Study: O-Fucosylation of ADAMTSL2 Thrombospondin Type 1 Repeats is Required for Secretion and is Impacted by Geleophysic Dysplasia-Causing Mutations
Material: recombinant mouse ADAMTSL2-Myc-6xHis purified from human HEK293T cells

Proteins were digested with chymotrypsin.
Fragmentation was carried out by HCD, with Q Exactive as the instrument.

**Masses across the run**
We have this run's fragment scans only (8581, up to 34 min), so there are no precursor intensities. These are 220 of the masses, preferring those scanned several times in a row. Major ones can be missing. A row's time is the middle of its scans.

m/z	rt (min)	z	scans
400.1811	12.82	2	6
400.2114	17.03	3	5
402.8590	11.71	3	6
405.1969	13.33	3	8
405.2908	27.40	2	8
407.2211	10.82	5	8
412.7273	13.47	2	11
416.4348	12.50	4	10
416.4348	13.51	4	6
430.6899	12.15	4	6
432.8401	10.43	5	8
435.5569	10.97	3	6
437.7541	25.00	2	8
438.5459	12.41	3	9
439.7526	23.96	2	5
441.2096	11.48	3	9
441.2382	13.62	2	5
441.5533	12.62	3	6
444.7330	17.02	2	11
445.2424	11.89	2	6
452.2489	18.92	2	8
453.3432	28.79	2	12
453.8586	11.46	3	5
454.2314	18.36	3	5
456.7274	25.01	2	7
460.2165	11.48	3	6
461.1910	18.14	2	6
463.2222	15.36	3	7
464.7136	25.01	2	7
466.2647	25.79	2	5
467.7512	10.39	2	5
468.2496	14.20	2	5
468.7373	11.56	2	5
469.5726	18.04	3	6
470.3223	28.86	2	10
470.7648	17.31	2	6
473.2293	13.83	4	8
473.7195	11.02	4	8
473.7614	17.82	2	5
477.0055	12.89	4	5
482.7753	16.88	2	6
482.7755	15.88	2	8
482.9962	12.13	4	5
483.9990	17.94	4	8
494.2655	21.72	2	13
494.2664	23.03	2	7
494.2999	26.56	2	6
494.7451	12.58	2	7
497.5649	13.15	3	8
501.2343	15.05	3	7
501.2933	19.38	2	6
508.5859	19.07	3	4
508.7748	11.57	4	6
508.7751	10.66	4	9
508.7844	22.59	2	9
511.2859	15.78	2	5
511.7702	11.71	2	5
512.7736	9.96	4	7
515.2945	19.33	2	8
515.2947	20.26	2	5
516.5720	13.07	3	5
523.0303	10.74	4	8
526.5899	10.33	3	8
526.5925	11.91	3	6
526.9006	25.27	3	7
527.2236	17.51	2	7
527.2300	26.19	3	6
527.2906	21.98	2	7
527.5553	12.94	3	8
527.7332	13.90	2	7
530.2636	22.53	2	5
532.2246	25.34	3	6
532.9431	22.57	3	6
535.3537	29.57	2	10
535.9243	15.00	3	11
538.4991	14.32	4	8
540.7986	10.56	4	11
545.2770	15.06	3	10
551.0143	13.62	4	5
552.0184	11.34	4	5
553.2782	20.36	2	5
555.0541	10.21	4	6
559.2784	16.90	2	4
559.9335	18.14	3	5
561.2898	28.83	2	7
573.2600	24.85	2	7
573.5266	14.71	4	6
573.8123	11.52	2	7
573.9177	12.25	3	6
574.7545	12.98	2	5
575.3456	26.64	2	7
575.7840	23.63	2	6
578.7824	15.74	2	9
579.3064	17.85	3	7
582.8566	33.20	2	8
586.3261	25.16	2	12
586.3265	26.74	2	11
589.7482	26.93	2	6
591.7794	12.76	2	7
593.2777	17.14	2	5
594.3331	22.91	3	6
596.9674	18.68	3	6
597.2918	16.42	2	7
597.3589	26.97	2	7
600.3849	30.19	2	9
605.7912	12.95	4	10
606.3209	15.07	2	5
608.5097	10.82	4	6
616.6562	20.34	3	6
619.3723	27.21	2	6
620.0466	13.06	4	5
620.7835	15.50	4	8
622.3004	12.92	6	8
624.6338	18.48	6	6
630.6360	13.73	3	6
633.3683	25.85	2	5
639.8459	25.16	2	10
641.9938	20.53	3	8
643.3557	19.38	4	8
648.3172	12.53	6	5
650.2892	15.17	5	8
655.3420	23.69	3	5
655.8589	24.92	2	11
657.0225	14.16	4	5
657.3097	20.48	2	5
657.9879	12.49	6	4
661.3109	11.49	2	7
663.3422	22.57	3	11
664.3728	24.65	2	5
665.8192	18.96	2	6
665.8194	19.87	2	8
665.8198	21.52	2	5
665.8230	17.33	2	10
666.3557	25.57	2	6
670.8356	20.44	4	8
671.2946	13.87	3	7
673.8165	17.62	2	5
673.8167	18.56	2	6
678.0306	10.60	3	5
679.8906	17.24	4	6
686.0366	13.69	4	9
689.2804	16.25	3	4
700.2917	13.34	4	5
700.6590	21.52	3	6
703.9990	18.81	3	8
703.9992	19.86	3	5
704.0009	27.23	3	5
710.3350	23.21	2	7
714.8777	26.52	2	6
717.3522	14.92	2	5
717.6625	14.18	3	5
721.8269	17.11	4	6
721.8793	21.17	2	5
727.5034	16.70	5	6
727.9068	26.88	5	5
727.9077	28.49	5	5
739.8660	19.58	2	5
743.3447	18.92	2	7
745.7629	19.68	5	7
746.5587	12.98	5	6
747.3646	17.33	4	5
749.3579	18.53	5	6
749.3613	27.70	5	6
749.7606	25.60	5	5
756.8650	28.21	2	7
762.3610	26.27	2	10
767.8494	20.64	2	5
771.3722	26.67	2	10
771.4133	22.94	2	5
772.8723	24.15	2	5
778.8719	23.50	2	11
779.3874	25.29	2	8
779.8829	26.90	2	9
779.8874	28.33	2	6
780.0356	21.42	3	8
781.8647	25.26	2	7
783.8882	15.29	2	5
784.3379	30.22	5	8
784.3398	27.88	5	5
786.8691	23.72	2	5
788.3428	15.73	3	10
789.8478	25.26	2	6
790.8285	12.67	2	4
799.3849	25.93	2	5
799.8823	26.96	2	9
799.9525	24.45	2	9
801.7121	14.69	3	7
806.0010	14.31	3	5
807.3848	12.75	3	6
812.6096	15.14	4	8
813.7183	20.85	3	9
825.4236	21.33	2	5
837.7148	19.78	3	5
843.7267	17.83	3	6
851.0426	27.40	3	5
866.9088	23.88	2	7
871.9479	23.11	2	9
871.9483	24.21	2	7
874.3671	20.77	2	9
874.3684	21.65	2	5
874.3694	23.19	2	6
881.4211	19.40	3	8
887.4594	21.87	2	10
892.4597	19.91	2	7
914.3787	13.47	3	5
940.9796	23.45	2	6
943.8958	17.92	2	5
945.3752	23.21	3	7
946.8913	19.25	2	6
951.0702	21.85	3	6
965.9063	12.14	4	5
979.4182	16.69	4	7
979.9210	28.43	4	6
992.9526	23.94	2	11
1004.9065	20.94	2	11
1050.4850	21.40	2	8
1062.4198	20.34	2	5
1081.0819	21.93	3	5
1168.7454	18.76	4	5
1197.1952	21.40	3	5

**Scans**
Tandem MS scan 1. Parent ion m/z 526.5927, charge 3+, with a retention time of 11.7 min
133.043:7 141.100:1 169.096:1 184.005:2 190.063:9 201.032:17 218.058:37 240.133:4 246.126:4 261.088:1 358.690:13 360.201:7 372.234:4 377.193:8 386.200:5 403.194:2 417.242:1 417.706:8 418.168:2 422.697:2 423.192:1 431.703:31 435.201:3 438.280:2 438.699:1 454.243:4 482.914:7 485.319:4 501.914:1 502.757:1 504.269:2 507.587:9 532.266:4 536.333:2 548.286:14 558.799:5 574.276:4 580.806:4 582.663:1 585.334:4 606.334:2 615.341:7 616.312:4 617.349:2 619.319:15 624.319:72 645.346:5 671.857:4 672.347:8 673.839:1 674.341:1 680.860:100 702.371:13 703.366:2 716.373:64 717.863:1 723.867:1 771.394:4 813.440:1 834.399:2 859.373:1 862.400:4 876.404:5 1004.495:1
Ions assigned: 435.201 (y3); 548.286 (y4); 619.319 (y5); 716.373 (y6); 358.690 (y6^2+); 876.404 (y7); 438.699 (y7^2+); 1004.495 (y8); 502.757 (y8^2+); 580.806 (y9^2+); 624.319 (y10^2+); 680.860 (y11^2+); 454.243 (y11^3+); 507.587 (y12^3+); 218.058 (b2); 418.168 (b4); 574.276 (b5); 702.371 (b6); 862.400 (b7); 431.703 (b7^2+); 261.088 (y2-18); 859.373 (y7-17); 671.857 (y11-18^2+); 672.347 (y11-17^2+); 422.697 (b7-18^2+); 423.192 (b7-17^2+); 190.063 (a2); 834.399 (a7); 141.100 (int PA-28); 169.096 (int PA); 372.234 (int SRK); 438.280 (int PAIR); 485.319 (int ISRK); 532.266 (int SRKC(+57.02)); 133.043 (imm. C(cam))
Best hit: GC(+57.02)ISRKC(+57.02)PAIREM - secure

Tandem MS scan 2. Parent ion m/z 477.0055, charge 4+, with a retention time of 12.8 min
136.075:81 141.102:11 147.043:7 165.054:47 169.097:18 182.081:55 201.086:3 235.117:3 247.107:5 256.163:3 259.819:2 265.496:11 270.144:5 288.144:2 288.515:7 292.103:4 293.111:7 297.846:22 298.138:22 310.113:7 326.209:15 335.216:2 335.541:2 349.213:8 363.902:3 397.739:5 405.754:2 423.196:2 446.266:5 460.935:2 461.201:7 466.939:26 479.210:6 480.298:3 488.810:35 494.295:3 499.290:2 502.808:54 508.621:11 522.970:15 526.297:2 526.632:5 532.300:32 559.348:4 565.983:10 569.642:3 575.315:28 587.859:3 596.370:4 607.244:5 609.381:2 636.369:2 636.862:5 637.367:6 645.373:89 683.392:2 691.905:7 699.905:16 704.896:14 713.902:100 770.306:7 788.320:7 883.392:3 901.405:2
Ions assigned: 182.081 (y1); 479.210 (y4); 788.320 (y7); 901.405 (y8); 349.213 (b5^2+); 397.739 (b6^2+); 265.496 (b6^3+); 446.266 (b7^2+); 297.846 (b7^3+); 502.808 (b8^2+); 335.541 (b8^3+); 559.348 (b9^2+); 587.859 (b10^2+); 645.373 (b11^2+); 713.902 (b12^2+); 508.621 (b13^3+); 532.300 (b14^3+); 575.315 (b15^3+); 293.111 (y2-18); 461.201 (y4-18); 770.306 (y7-18); 883.392 (y8-18); 494.295 (b8-17^2+); 636.369 (b11-18^2+); 636.862 (b11-17^2+); 704.896 (b12-18^2+); 141.102 (int PA-28); 169.097 (int PA); 201.086 (int AE); 235.117 (int HP); 298.138 (int PAE); 310.113 (int GDH); 423.196 (int LGDH); 136.075 (imm. Y); 637.367 (b11-17^2+ M+1)
Best hit: KRQRQPPLLGDHPAEY - secure
Source protein: Heterogeneous nuclear ribonucleoprotein L (Hnrnpl, Q8R081)

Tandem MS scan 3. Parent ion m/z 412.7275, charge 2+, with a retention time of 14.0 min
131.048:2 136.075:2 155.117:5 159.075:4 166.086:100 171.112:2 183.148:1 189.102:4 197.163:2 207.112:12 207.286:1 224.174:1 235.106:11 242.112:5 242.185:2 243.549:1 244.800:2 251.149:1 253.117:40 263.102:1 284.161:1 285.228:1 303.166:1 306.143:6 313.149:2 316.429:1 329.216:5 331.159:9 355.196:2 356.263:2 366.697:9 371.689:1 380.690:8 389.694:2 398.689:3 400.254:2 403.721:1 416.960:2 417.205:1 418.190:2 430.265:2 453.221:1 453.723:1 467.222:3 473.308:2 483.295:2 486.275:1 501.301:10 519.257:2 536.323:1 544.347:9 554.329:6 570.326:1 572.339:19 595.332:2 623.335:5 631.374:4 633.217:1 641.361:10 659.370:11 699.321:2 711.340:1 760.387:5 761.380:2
Ions assigned: 166.086 (y1); 253.117 (y2); 242.185 (b2); 329.216 (b3); 430.265 (b4); 501.301 (b5); 572.339 (b6); 659.370 (b7); 235.106 (y2-18); 306.143 (y3-18); 224.174 (b2-18); 483.295 (b5-18); 554.329 (b6-18); 641.361 (b7-18); 473.308 (a5); 544.347 (a6); 631.374 (a7); 403.721 (p-18^2+); 159.075 (int AS); 331.159 (int STAA)
Best hit: KLSTAASF - secure
Source protein: Chymotrypsinogen A (P00766, Bos taurus), a common contaminant

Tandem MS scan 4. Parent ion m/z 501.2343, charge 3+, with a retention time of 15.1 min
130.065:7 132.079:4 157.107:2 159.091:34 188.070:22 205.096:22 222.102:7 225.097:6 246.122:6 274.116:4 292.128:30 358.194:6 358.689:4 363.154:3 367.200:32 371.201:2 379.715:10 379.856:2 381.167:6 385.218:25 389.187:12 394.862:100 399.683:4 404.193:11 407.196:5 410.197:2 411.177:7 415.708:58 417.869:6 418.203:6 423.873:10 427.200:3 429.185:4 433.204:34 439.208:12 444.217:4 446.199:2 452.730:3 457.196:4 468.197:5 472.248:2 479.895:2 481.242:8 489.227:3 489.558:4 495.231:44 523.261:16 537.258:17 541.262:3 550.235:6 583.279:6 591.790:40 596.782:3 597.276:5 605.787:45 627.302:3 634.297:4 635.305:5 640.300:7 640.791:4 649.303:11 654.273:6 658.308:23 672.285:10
Ions assigned: 205.096 (y1); 292.128 (y2); 429.185 (y3); 672.285 (y5); 385.218 (b3); 472.248 (b4); 358.194 (b6^2+); 415.708 (b7^2+); 444.217 (b8^2+); 537.258 (b9^2+); 605.787 (b10^2+); 649.303 (b11^2+); 274.116 (y2-18); 411.177 (y3-18); 654.273 (y5-18); 550.235 (y9-18^2+); 407.196 (b7-17^2+); 596.782 (b10-18^2+); 597.276 (b10-17^2+); 640.300 (b11-18^2+); 640.791 (b11-17^2+); 495.231 (p-18^3+); 225.097 (int HS); 381.167 (int GWH); 446.199 (int DSSR); 468.197 (int GWHS); 159.091 (imm. W)
Best hit: RLDSSRDGWHSW - secure
Source protein: Hemopexin (Hpx, Q91X72)

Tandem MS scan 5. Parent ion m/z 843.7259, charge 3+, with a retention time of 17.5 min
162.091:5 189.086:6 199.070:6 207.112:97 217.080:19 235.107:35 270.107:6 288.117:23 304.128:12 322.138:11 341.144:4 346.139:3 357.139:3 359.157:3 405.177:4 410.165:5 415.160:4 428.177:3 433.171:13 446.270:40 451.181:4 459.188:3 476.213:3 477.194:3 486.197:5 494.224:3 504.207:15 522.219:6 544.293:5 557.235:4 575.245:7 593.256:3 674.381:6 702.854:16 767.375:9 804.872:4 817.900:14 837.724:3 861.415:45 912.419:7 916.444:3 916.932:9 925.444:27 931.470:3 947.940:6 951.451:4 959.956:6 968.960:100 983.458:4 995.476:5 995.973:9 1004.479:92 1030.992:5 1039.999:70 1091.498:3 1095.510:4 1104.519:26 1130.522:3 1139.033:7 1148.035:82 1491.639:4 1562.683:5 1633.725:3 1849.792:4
Ions assigned: 446.270 (y4); 674.381 (y6); 544.293 (y9^2+); 702.854 (y12^2+); 767.375 (y13^2+); 817.900 (y14^2+); 861.415 (y15^2+); 925.444 (y16^2+); 968.960 (y17^2+); 1004.479 (y18^2+); 1039.999 (y19^2+); 1104.519 (y20^2+); 1148.035 (y21^2+); 235.107 (b2); 322.138 (b3); 451.181 (b4); 522.219 (b5); 593.256 (b6); 916.444 (y16-18^2+); 916.932 (y16-17^2+); 959.956 (y17-18^2+); 995.476 (y18-18^2+); 995.973 (y18-17^2+); 1030.992 (y19-18^2+); 1095.510 (y20-18^2+); 1139.033 (y21-18^2+); 304.128 (b3-18); 433.171 (b4-18); 504.207 (b5-18); 575.245 (b6-18); 207.112 (a2); 494.224 (a5); 837.724 (p-18^3+); 189.086 (int ST); 199.070 (int SE-18); 217.080 (int SE); 270.107 (int SEA-18); 288.117 (int SEA); 359.157 (int SEAA)
Best hit: SFSEAASQSTESTERQELDSARL - secure
Source protein: ADAMTS-like protein 2 (Adamtsl2, Q7TSK7)

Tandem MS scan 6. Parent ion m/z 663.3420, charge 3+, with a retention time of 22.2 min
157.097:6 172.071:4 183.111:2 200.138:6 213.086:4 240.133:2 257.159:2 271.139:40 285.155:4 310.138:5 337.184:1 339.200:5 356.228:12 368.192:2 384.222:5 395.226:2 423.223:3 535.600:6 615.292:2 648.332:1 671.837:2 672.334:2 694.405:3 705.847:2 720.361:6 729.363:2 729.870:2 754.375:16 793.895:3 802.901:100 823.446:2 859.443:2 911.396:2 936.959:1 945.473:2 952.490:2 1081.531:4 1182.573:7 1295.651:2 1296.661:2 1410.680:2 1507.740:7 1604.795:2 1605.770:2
Ions assigned: 694.405 (y5); 823.446 (y6); 952.490 (y7); 1081.531 (y8); 1182.573 (y9); 1295.651 (y10); 648.332 (y10^2+); 1410.680 (y11); 705.847 (y11^2+); 1507.740 (y12); 754.375 (y12^2+); 1604.795 (y13); 802.901 (y13^2+); 859.443 (y14^2+); 157.097 (b2); 271.139 (b3); 384.222 (b4); 793.895 (y13-18^2+); 356.228 (a4); 172.071 (int GN); 213.086 (int PD); 285.155 (int GNL); 310.138 (int PPD); 423.223 (int LPPD); 1296.661 (y10 M+1)
Best hit: VGNLPPDITEEEMRKLF - secure
Source protein: Non-POU domain-containing octamer-binding protein (Nono, Q99K48)

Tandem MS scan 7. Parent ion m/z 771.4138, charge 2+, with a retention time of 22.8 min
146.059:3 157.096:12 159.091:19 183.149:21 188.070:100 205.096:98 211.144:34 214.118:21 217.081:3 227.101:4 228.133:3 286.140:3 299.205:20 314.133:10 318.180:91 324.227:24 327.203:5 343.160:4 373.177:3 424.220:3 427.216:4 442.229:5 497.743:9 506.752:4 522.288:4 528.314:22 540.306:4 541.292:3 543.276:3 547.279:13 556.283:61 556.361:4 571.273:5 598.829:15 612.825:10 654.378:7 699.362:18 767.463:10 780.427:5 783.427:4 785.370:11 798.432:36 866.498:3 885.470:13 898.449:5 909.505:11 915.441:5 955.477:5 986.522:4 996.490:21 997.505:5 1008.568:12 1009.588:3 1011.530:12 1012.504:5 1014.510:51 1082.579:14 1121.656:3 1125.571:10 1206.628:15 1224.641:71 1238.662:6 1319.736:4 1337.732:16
Ions assigned: 205.096 (y1); 318.180 (y2); 528.314 (y4); 157.096 (b2); 214.118 (b3); 327.203 (b4); 442.229 (b5); 571.273 (b6); 699.362 (b7); 798.432 (b8); 885.470 (b9); 1014.510 (b10); 556.283 (b11^2+); 1224.641 (b12); 612.825 (b12^2+); 1337.732 (b13); 1082.579 (y9-18); 424.220 (b5-18); 780.427 (b8-18); 996.490 (b10-18); 547.279 (b11-18^2+); 1206.628 (b12-18); 299.205 (a4); 543.276 (a6); 183.149 (int PL-28); 211.144 (int PL); 217.081 (int SE); 227.101 (int EP); 228.133 (int GGL); 286.140 (int GLD); 314.133 (int SEP); 324.227 (int PLL); 343.160 (int GGLD); 427.216 (int SEPL); 159.091 (imm. W)
Best hit: VGGLDEKVSEPLLW - secure
Source protein: Splicing factor 3B subunit 4 (Sf3b4, Q8QZY9)

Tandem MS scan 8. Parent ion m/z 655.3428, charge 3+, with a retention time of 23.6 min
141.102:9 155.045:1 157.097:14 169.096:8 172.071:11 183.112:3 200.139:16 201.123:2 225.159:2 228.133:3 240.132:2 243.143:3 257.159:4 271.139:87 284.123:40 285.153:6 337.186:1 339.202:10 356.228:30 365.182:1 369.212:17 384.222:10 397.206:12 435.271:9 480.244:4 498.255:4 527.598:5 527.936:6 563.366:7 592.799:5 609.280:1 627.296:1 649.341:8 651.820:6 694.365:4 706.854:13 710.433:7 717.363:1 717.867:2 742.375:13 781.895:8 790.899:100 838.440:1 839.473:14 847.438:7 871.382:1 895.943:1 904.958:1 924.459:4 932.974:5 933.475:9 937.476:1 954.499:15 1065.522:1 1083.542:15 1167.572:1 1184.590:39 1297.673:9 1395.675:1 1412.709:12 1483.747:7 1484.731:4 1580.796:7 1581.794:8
Ions assigned: 435.271 (y3); 563.366 (y4); 710.433 (y5); 839.473 (y6); 954.499 (y7); 1083.542 (y8); 1184.590 (y9); 592.799 (y9^2+); 1297.673 (y10); 649.341 (y10^2+); 1412.709 (y11); 706.854 (y11^2+); 1483.747 (y12); 742.375 (y12^2+); 1580.796 (y13); 790.899 (y13^2+); 847.438 (y14^2+); 932.974 (y16^2+); 157.097 (b2); 271.139 (b3); 384.222 (b4); 937.476 (y7-17); 1167.572 (y9-17); 1395.675 (y11-17); 781.895 (y13-18^2+); 838.440 (y14-18^2+); 895.943 (y15-17^2+); 924.459 (y16-17^2+); 243.143 (a3); 356.228 (a4); 141.102 (int PA-28); 169.096 (int PA); 172.071 (int GN); 200.139 (int NL-28); 228.133 (int NL); 284.123 (int PAD); 285.153 (int GNL); 397.206 (int LPAD); 498.255 (int PADIT); 627.296 (int PADITE); 933.475 (y16^2+ M+1); 1581.794 (y13 M+1)
Best hit: VGNLPADITEDEFKRLF - secure
Source protein: Splicing factor, proline- and glutamine-rich (Sfpq, Q8VIJ6)

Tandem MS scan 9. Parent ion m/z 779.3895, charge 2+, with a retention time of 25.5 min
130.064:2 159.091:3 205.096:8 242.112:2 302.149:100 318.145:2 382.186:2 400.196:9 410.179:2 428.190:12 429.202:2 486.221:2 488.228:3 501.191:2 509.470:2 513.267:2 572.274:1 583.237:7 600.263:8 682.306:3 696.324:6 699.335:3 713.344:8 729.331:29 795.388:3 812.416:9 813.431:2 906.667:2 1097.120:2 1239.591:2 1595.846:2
Ions assigned: 205.096 (y1); 302.149 (y2); 488.228 (y3); 729.331 (y6); 242.112 (int PSG); 428.190 (int SGPW); 159.091 (imm. W)
Best hit: VTGDFVLPSGPWPW - uncertain
Source protein: Putative protein MSS51 homolog, mitochondrial (Mss51, Q9D5Z5), if the peptide is right

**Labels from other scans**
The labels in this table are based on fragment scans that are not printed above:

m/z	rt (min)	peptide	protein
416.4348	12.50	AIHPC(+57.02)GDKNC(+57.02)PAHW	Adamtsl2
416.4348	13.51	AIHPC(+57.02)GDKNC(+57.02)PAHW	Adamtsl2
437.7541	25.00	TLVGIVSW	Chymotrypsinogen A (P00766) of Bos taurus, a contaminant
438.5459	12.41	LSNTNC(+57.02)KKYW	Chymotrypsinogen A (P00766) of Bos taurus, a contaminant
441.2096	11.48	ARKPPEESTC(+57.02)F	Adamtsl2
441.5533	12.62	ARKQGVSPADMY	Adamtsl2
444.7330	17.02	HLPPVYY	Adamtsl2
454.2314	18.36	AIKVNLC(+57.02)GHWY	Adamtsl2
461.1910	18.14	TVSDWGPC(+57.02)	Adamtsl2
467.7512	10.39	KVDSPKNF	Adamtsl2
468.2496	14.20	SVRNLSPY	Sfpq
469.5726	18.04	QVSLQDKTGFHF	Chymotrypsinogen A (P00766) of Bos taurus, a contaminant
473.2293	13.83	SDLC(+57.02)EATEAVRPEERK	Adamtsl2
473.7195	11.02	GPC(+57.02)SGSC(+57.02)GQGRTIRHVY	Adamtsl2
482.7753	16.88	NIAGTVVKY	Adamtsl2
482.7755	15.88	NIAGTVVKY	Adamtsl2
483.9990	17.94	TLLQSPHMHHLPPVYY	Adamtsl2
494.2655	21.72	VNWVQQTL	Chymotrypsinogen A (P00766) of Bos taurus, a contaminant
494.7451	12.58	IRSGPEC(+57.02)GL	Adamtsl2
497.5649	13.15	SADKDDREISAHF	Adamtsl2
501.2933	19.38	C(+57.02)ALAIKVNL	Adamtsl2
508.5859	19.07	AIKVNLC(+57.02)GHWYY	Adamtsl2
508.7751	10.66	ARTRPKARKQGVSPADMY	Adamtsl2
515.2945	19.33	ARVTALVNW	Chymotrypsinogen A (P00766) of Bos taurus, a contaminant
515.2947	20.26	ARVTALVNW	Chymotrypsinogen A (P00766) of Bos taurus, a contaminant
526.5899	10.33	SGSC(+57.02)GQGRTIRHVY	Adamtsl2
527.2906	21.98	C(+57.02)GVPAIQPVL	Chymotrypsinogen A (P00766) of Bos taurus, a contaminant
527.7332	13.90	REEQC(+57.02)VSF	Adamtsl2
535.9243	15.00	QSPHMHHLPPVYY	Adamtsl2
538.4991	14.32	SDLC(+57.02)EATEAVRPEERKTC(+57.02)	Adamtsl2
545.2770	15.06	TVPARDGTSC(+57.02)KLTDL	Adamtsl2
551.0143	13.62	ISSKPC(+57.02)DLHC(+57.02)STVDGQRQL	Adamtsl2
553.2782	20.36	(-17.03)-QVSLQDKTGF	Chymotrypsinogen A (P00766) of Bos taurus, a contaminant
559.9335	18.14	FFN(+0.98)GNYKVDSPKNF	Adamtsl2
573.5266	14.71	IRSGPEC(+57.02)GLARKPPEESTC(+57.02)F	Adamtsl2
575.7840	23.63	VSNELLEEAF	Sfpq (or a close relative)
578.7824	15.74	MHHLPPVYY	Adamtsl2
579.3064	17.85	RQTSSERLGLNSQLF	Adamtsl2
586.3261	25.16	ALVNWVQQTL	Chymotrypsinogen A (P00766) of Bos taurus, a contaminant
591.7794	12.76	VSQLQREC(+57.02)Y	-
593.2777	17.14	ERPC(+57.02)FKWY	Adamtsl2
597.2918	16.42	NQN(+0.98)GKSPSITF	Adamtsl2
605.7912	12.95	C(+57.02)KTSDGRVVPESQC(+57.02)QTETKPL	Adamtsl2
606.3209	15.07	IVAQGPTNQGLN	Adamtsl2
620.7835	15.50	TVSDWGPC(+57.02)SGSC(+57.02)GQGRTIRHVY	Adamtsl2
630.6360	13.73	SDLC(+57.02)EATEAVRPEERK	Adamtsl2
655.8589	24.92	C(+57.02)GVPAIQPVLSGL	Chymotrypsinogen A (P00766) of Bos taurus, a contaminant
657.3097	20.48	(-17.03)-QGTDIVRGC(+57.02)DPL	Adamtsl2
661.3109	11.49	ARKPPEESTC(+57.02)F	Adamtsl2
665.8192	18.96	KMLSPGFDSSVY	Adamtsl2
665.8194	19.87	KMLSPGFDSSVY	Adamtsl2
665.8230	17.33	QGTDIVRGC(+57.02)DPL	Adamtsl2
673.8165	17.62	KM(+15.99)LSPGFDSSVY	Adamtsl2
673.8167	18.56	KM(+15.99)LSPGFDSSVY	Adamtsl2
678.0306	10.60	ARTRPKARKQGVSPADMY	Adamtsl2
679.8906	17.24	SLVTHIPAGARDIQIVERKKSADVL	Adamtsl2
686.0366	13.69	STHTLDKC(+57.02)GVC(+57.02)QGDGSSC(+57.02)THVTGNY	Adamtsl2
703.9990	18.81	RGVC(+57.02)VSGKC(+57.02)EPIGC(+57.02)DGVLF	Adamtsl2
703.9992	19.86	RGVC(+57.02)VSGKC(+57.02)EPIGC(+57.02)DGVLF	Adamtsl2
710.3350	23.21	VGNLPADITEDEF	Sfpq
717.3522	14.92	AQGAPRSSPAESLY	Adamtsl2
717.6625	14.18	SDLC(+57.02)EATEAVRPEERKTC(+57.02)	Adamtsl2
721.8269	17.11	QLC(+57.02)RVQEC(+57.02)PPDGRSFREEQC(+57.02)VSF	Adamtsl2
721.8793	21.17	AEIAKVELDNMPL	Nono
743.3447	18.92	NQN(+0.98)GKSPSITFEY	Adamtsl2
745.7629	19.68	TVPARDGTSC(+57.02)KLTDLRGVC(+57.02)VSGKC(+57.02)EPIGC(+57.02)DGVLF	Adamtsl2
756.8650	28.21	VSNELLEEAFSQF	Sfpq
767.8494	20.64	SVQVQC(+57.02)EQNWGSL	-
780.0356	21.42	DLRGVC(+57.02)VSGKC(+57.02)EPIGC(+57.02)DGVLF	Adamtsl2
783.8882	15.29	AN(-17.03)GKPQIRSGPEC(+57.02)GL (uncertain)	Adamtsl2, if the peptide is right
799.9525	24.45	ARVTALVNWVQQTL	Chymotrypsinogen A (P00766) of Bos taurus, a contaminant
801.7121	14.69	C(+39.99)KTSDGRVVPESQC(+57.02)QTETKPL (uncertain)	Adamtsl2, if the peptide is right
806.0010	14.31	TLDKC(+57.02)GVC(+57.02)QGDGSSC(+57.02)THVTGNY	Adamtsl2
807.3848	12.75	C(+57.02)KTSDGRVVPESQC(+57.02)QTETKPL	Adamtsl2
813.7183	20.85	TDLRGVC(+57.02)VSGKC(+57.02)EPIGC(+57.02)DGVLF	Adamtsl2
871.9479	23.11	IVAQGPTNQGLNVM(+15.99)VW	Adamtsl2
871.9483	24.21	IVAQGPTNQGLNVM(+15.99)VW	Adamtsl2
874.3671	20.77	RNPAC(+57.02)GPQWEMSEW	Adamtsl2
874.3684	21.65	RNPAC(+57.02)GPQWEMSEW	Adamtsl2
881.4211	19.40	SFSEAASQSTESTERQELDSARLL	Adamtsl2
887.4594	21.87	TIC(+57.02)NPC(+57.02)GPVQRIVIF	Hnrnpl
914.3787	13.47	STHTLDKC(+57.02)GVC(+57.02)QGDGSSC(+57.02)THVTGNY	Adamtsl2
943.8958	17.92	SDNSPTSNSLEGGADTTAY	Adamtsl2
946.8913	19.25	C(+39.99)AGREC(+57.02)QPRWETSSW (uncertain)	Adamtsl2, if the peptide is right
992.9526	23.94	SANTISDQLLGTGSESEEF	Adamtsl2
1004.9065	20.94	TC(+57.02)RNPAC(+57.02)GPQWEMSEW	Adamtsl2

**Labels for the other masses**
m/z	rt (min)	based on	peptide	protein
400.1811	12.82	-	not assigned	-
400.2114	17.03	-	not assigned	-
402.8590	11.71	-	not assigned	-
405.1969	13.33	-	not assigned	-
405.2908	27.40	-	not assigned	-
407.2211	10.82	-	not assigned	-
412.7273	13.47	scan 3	KLSTAASF	Chymotrypsinogen A (P00766) of Bos taurus, a contaminant
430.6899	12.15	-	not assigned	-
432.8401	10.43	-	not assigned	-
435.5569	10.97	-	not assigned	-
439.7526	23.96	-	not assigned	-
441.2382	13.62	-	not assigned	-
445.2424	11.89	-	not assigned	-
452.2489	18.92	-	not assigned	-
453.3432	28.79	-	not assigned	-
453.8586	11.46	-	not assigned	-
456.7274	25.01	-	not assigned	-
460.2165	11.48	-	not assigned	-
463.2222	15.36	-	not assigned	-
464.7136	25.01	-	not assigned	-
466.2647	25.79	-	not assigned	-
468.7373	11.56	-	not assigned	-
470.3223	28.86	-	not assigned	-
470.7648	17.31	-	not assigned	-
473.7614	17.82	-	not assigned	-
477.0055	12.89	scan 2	KRQRQPPLLGDHPAEY	Hnrnpl
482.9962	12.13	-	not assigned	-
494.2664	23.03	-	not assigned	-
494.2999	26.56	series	likely an ethoxylated polymer, one of a series with steps of C2H4O	-
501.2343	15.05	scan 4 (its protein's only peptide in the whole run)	RLDSSRDGWHSW	Hpx (rests on one peptide)
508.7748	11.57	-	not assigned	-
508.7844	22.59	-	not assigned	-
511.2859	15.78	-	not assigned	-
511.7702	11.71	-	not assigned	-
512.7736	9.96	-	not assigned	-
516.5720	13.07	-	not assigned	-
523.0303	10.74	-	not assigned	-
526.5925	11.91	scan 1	GC(+57.02)ISRKC(+57.02)PAIREM	-
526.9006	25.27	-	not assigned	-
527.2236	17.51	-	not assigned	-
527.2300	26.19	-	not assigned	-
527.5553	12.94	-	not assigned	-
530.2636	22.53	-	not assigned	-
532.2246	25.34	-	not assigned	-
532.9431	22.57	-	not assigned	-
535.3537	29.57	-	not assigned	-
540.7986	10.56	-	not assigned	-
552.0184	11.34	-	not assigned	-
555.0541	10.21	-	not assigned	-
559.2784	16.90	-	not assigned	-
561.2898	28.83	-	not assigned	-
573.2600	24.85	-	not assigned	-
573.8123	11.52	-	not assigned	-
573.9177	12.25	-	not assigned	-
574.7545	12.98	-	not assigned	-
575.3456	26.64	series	likely an ethoxylated polymer, one of a series with steps of C2H4O	-
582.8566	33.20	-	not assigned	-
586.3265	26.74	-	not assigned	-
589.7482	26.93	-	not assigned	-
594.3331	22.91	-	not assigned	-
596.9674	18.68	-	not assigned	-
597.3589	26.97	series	likely an ethoxylated polymer, one of a series with steps of C2H4O	-
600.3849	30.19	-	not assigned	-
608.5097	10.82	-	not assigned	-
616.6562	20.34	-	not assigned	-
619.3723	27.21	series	likely an ethoxylated polymer, one of a series with steps of C2H4O	-
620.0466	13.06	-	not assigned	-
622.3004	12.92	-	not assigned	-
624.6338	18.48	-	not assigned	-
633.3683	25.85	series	likely an ethoxylated polymer, one of a series with steps of C2H4O	-
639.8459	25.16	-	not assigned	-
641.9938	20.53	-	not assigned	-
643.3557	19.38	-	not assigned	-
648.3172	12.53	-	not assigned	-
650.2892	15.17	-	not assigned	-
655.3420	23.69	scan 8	VGNLPADITEDEFKRLF	Sfpq
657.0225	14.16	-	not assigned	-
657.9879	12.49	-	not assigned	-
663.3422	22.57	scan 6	VGNLPPDITEEEMRKLF	Nono
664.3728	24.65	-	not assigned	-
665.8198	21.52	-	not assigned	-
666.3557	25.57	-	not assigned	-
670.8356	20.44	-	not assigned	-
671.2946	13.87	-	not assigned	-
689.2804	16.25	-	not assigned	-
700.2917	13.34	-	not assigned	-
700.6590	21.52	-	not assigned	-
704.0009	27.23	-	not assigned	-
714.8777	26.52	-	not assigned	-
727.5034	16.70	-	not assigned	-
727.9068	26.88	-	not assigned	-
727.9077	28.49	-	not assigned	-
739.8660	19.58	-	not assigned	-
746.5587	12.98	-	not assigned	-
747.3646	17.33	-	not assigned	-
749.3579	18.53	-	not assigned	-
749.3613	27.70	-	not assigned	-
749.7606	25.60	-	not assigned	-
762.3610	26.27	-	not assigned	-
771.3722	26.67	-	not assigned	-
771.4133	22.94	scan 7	VGGLDEKVSEPLLW	Sf3b4
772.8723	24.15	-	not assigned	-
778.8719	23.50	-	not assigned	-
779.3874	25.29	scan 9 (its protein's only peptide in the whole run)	VTGDFVLPSGPWPW (uncertain)	Mss51, if the peptide is right (rests on one peptide)
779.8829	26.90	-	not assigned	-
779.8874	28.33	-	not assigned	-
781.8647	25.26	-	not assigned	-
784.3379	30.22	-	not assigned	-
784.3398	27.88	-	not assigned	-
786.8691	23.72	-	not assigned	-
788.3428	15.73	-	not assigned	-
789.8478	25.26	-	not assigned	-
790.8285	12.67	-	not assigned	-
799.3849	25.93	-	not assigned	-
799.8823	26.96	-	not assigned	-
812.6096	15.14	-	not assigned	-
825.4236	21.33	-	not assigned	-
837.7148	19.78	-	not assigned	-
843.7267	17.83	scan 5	SFSEAASQSTESTERQELDSARL	Adamtsl2
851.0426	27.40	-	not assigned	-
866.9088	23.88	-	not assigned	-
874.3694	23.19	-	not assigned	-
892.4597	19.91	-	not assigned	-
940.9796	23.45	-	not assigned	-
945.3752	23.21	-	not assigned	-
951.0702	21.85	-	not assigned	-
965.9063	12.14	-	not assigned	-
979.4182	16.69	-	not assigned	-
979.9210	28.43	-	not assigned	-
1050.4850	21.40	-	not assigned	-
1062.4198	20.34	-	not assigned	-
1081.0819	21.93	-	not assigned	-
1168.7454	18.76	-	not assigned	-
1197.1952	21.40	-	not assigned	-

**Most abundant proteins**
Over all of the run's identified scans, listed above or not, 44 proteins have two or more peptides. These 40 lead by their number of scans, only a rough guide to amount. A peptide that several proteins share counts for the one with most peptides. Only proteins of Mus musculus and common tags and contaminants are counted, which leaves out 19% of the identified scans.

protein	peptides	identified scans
ADAMTS-like protein 2 (Adamtsl2, Q7TSK7)	115	675
Chymotrypsinogen A (P00766, Bos taurus), a common contaminant	31	179
Heterogeneous nuclear ribonucleoprotein L (Hnrnpl, Q8R081)	22	52
Splicing factor, proline- and glutamine-rich (Sfpq, Q8VIJ6)	23	47
Non-POU domain-containing octamer-binding protein (Nono, Q99K48)	10	30
Splicing factor 3B subunit 1 (Sf3b1, Q99NB9)	16	23
Alpha-2-macroglobulin (A2M, Q7SIH1, Bos taurus), a common contaminant	17	21
Albumin (ALB, P02769, Bos taurus), a common contaminant	13	18
Elongation factor 2 (Eef2, P58252)	12	16
Splicing factor 3B subunit 3 (Sf3b3, Q921M3)	14	15
Tubulin alpha-1B chain (Tuba1b, P05213) (or a close relative)	9	14
Elongation factor 1-alpha 1 (Eef1a1, P10126)	7	13
Splicing factor 3B subunit 4 (Sf3b4, Q8QZY9)	7	12
ATP-dependent RNA helicase DDX42 (Ddx42, Q810A7)	8	10
Actin, cytoplasmic 2 (Actg1, P63260) (or a close relative)	6	9
ATP-dependent RNA helicase DHX15 (Dhx15, O35286)	6	8
Splicing factor 3A subunit 3 (Sf3a3, Q9D554)	6	7
Beta-casein (CSN2, P02666, Bos taurus), a common contaminant	4	7
Tubulin beta-5 chain (Tubb5, P99024)	5	6
Paraspeckle component 1 (Pspc1, Q8R326)	5	5
Dipeptidyl peptidase 9 (Dpp9, Q8BVG4)	5	5
DNA topoisomerase 1 (Top1, Q04750)	4	5
Splicing factor 3B subunit 2 (Sf3b2, Q3UJB0)	4	5
Splicing factor 3A subunit 1 (Sf3a1, Q8K4Z5)	3	5
Calsyntenin-3 (Clstn3, Q99JH7)	4	4
Transcription initiation factor IIA subunit 1 (Gtf2a1, Q99PM3)	3	4
Transducin-like enhancer protein 1 (Tle1, Q62440) (or a close relative)	3	3
Heat shock cognate 71 kDa protein (Hspa8, P63017)	3	3
Mothers against decapentaplegic homolog 4 (Smad4, P97471)	3	3
Calcium homeostasis endoplasmic reticulum protein (Cherp, Q8CGZ0)	3	3
Semaphorin-3A (Sema3a, O08665)	3	3
PHD finger-like domain-containing protein 5A (Phf5a, P83870)	2	3
Splicing factor 3B subunit 6 (Sf3b6, P59708)	2	3
Transformer-2 protein homolog beta (Tra2b, P62996)	2	3
Chymotrypsinogen B (Ctrb1, Q9CR35)	2	2
Platelet-activating factor acetylhydrolase IB subunit alpha1 (Pafah1b3, Q61205)	2	2
Cytosolic purine 5'-nucleotidase (Nt5c2, Q3V1L4)	2	2
Splicing factor 1 (Sf1, Q64213)	2	2
Splicing factor 3A subunit 2 (Sf3a2, Q62203)	2	2
La-related protein 1 (Larp1, Q6ZQ58)	2	2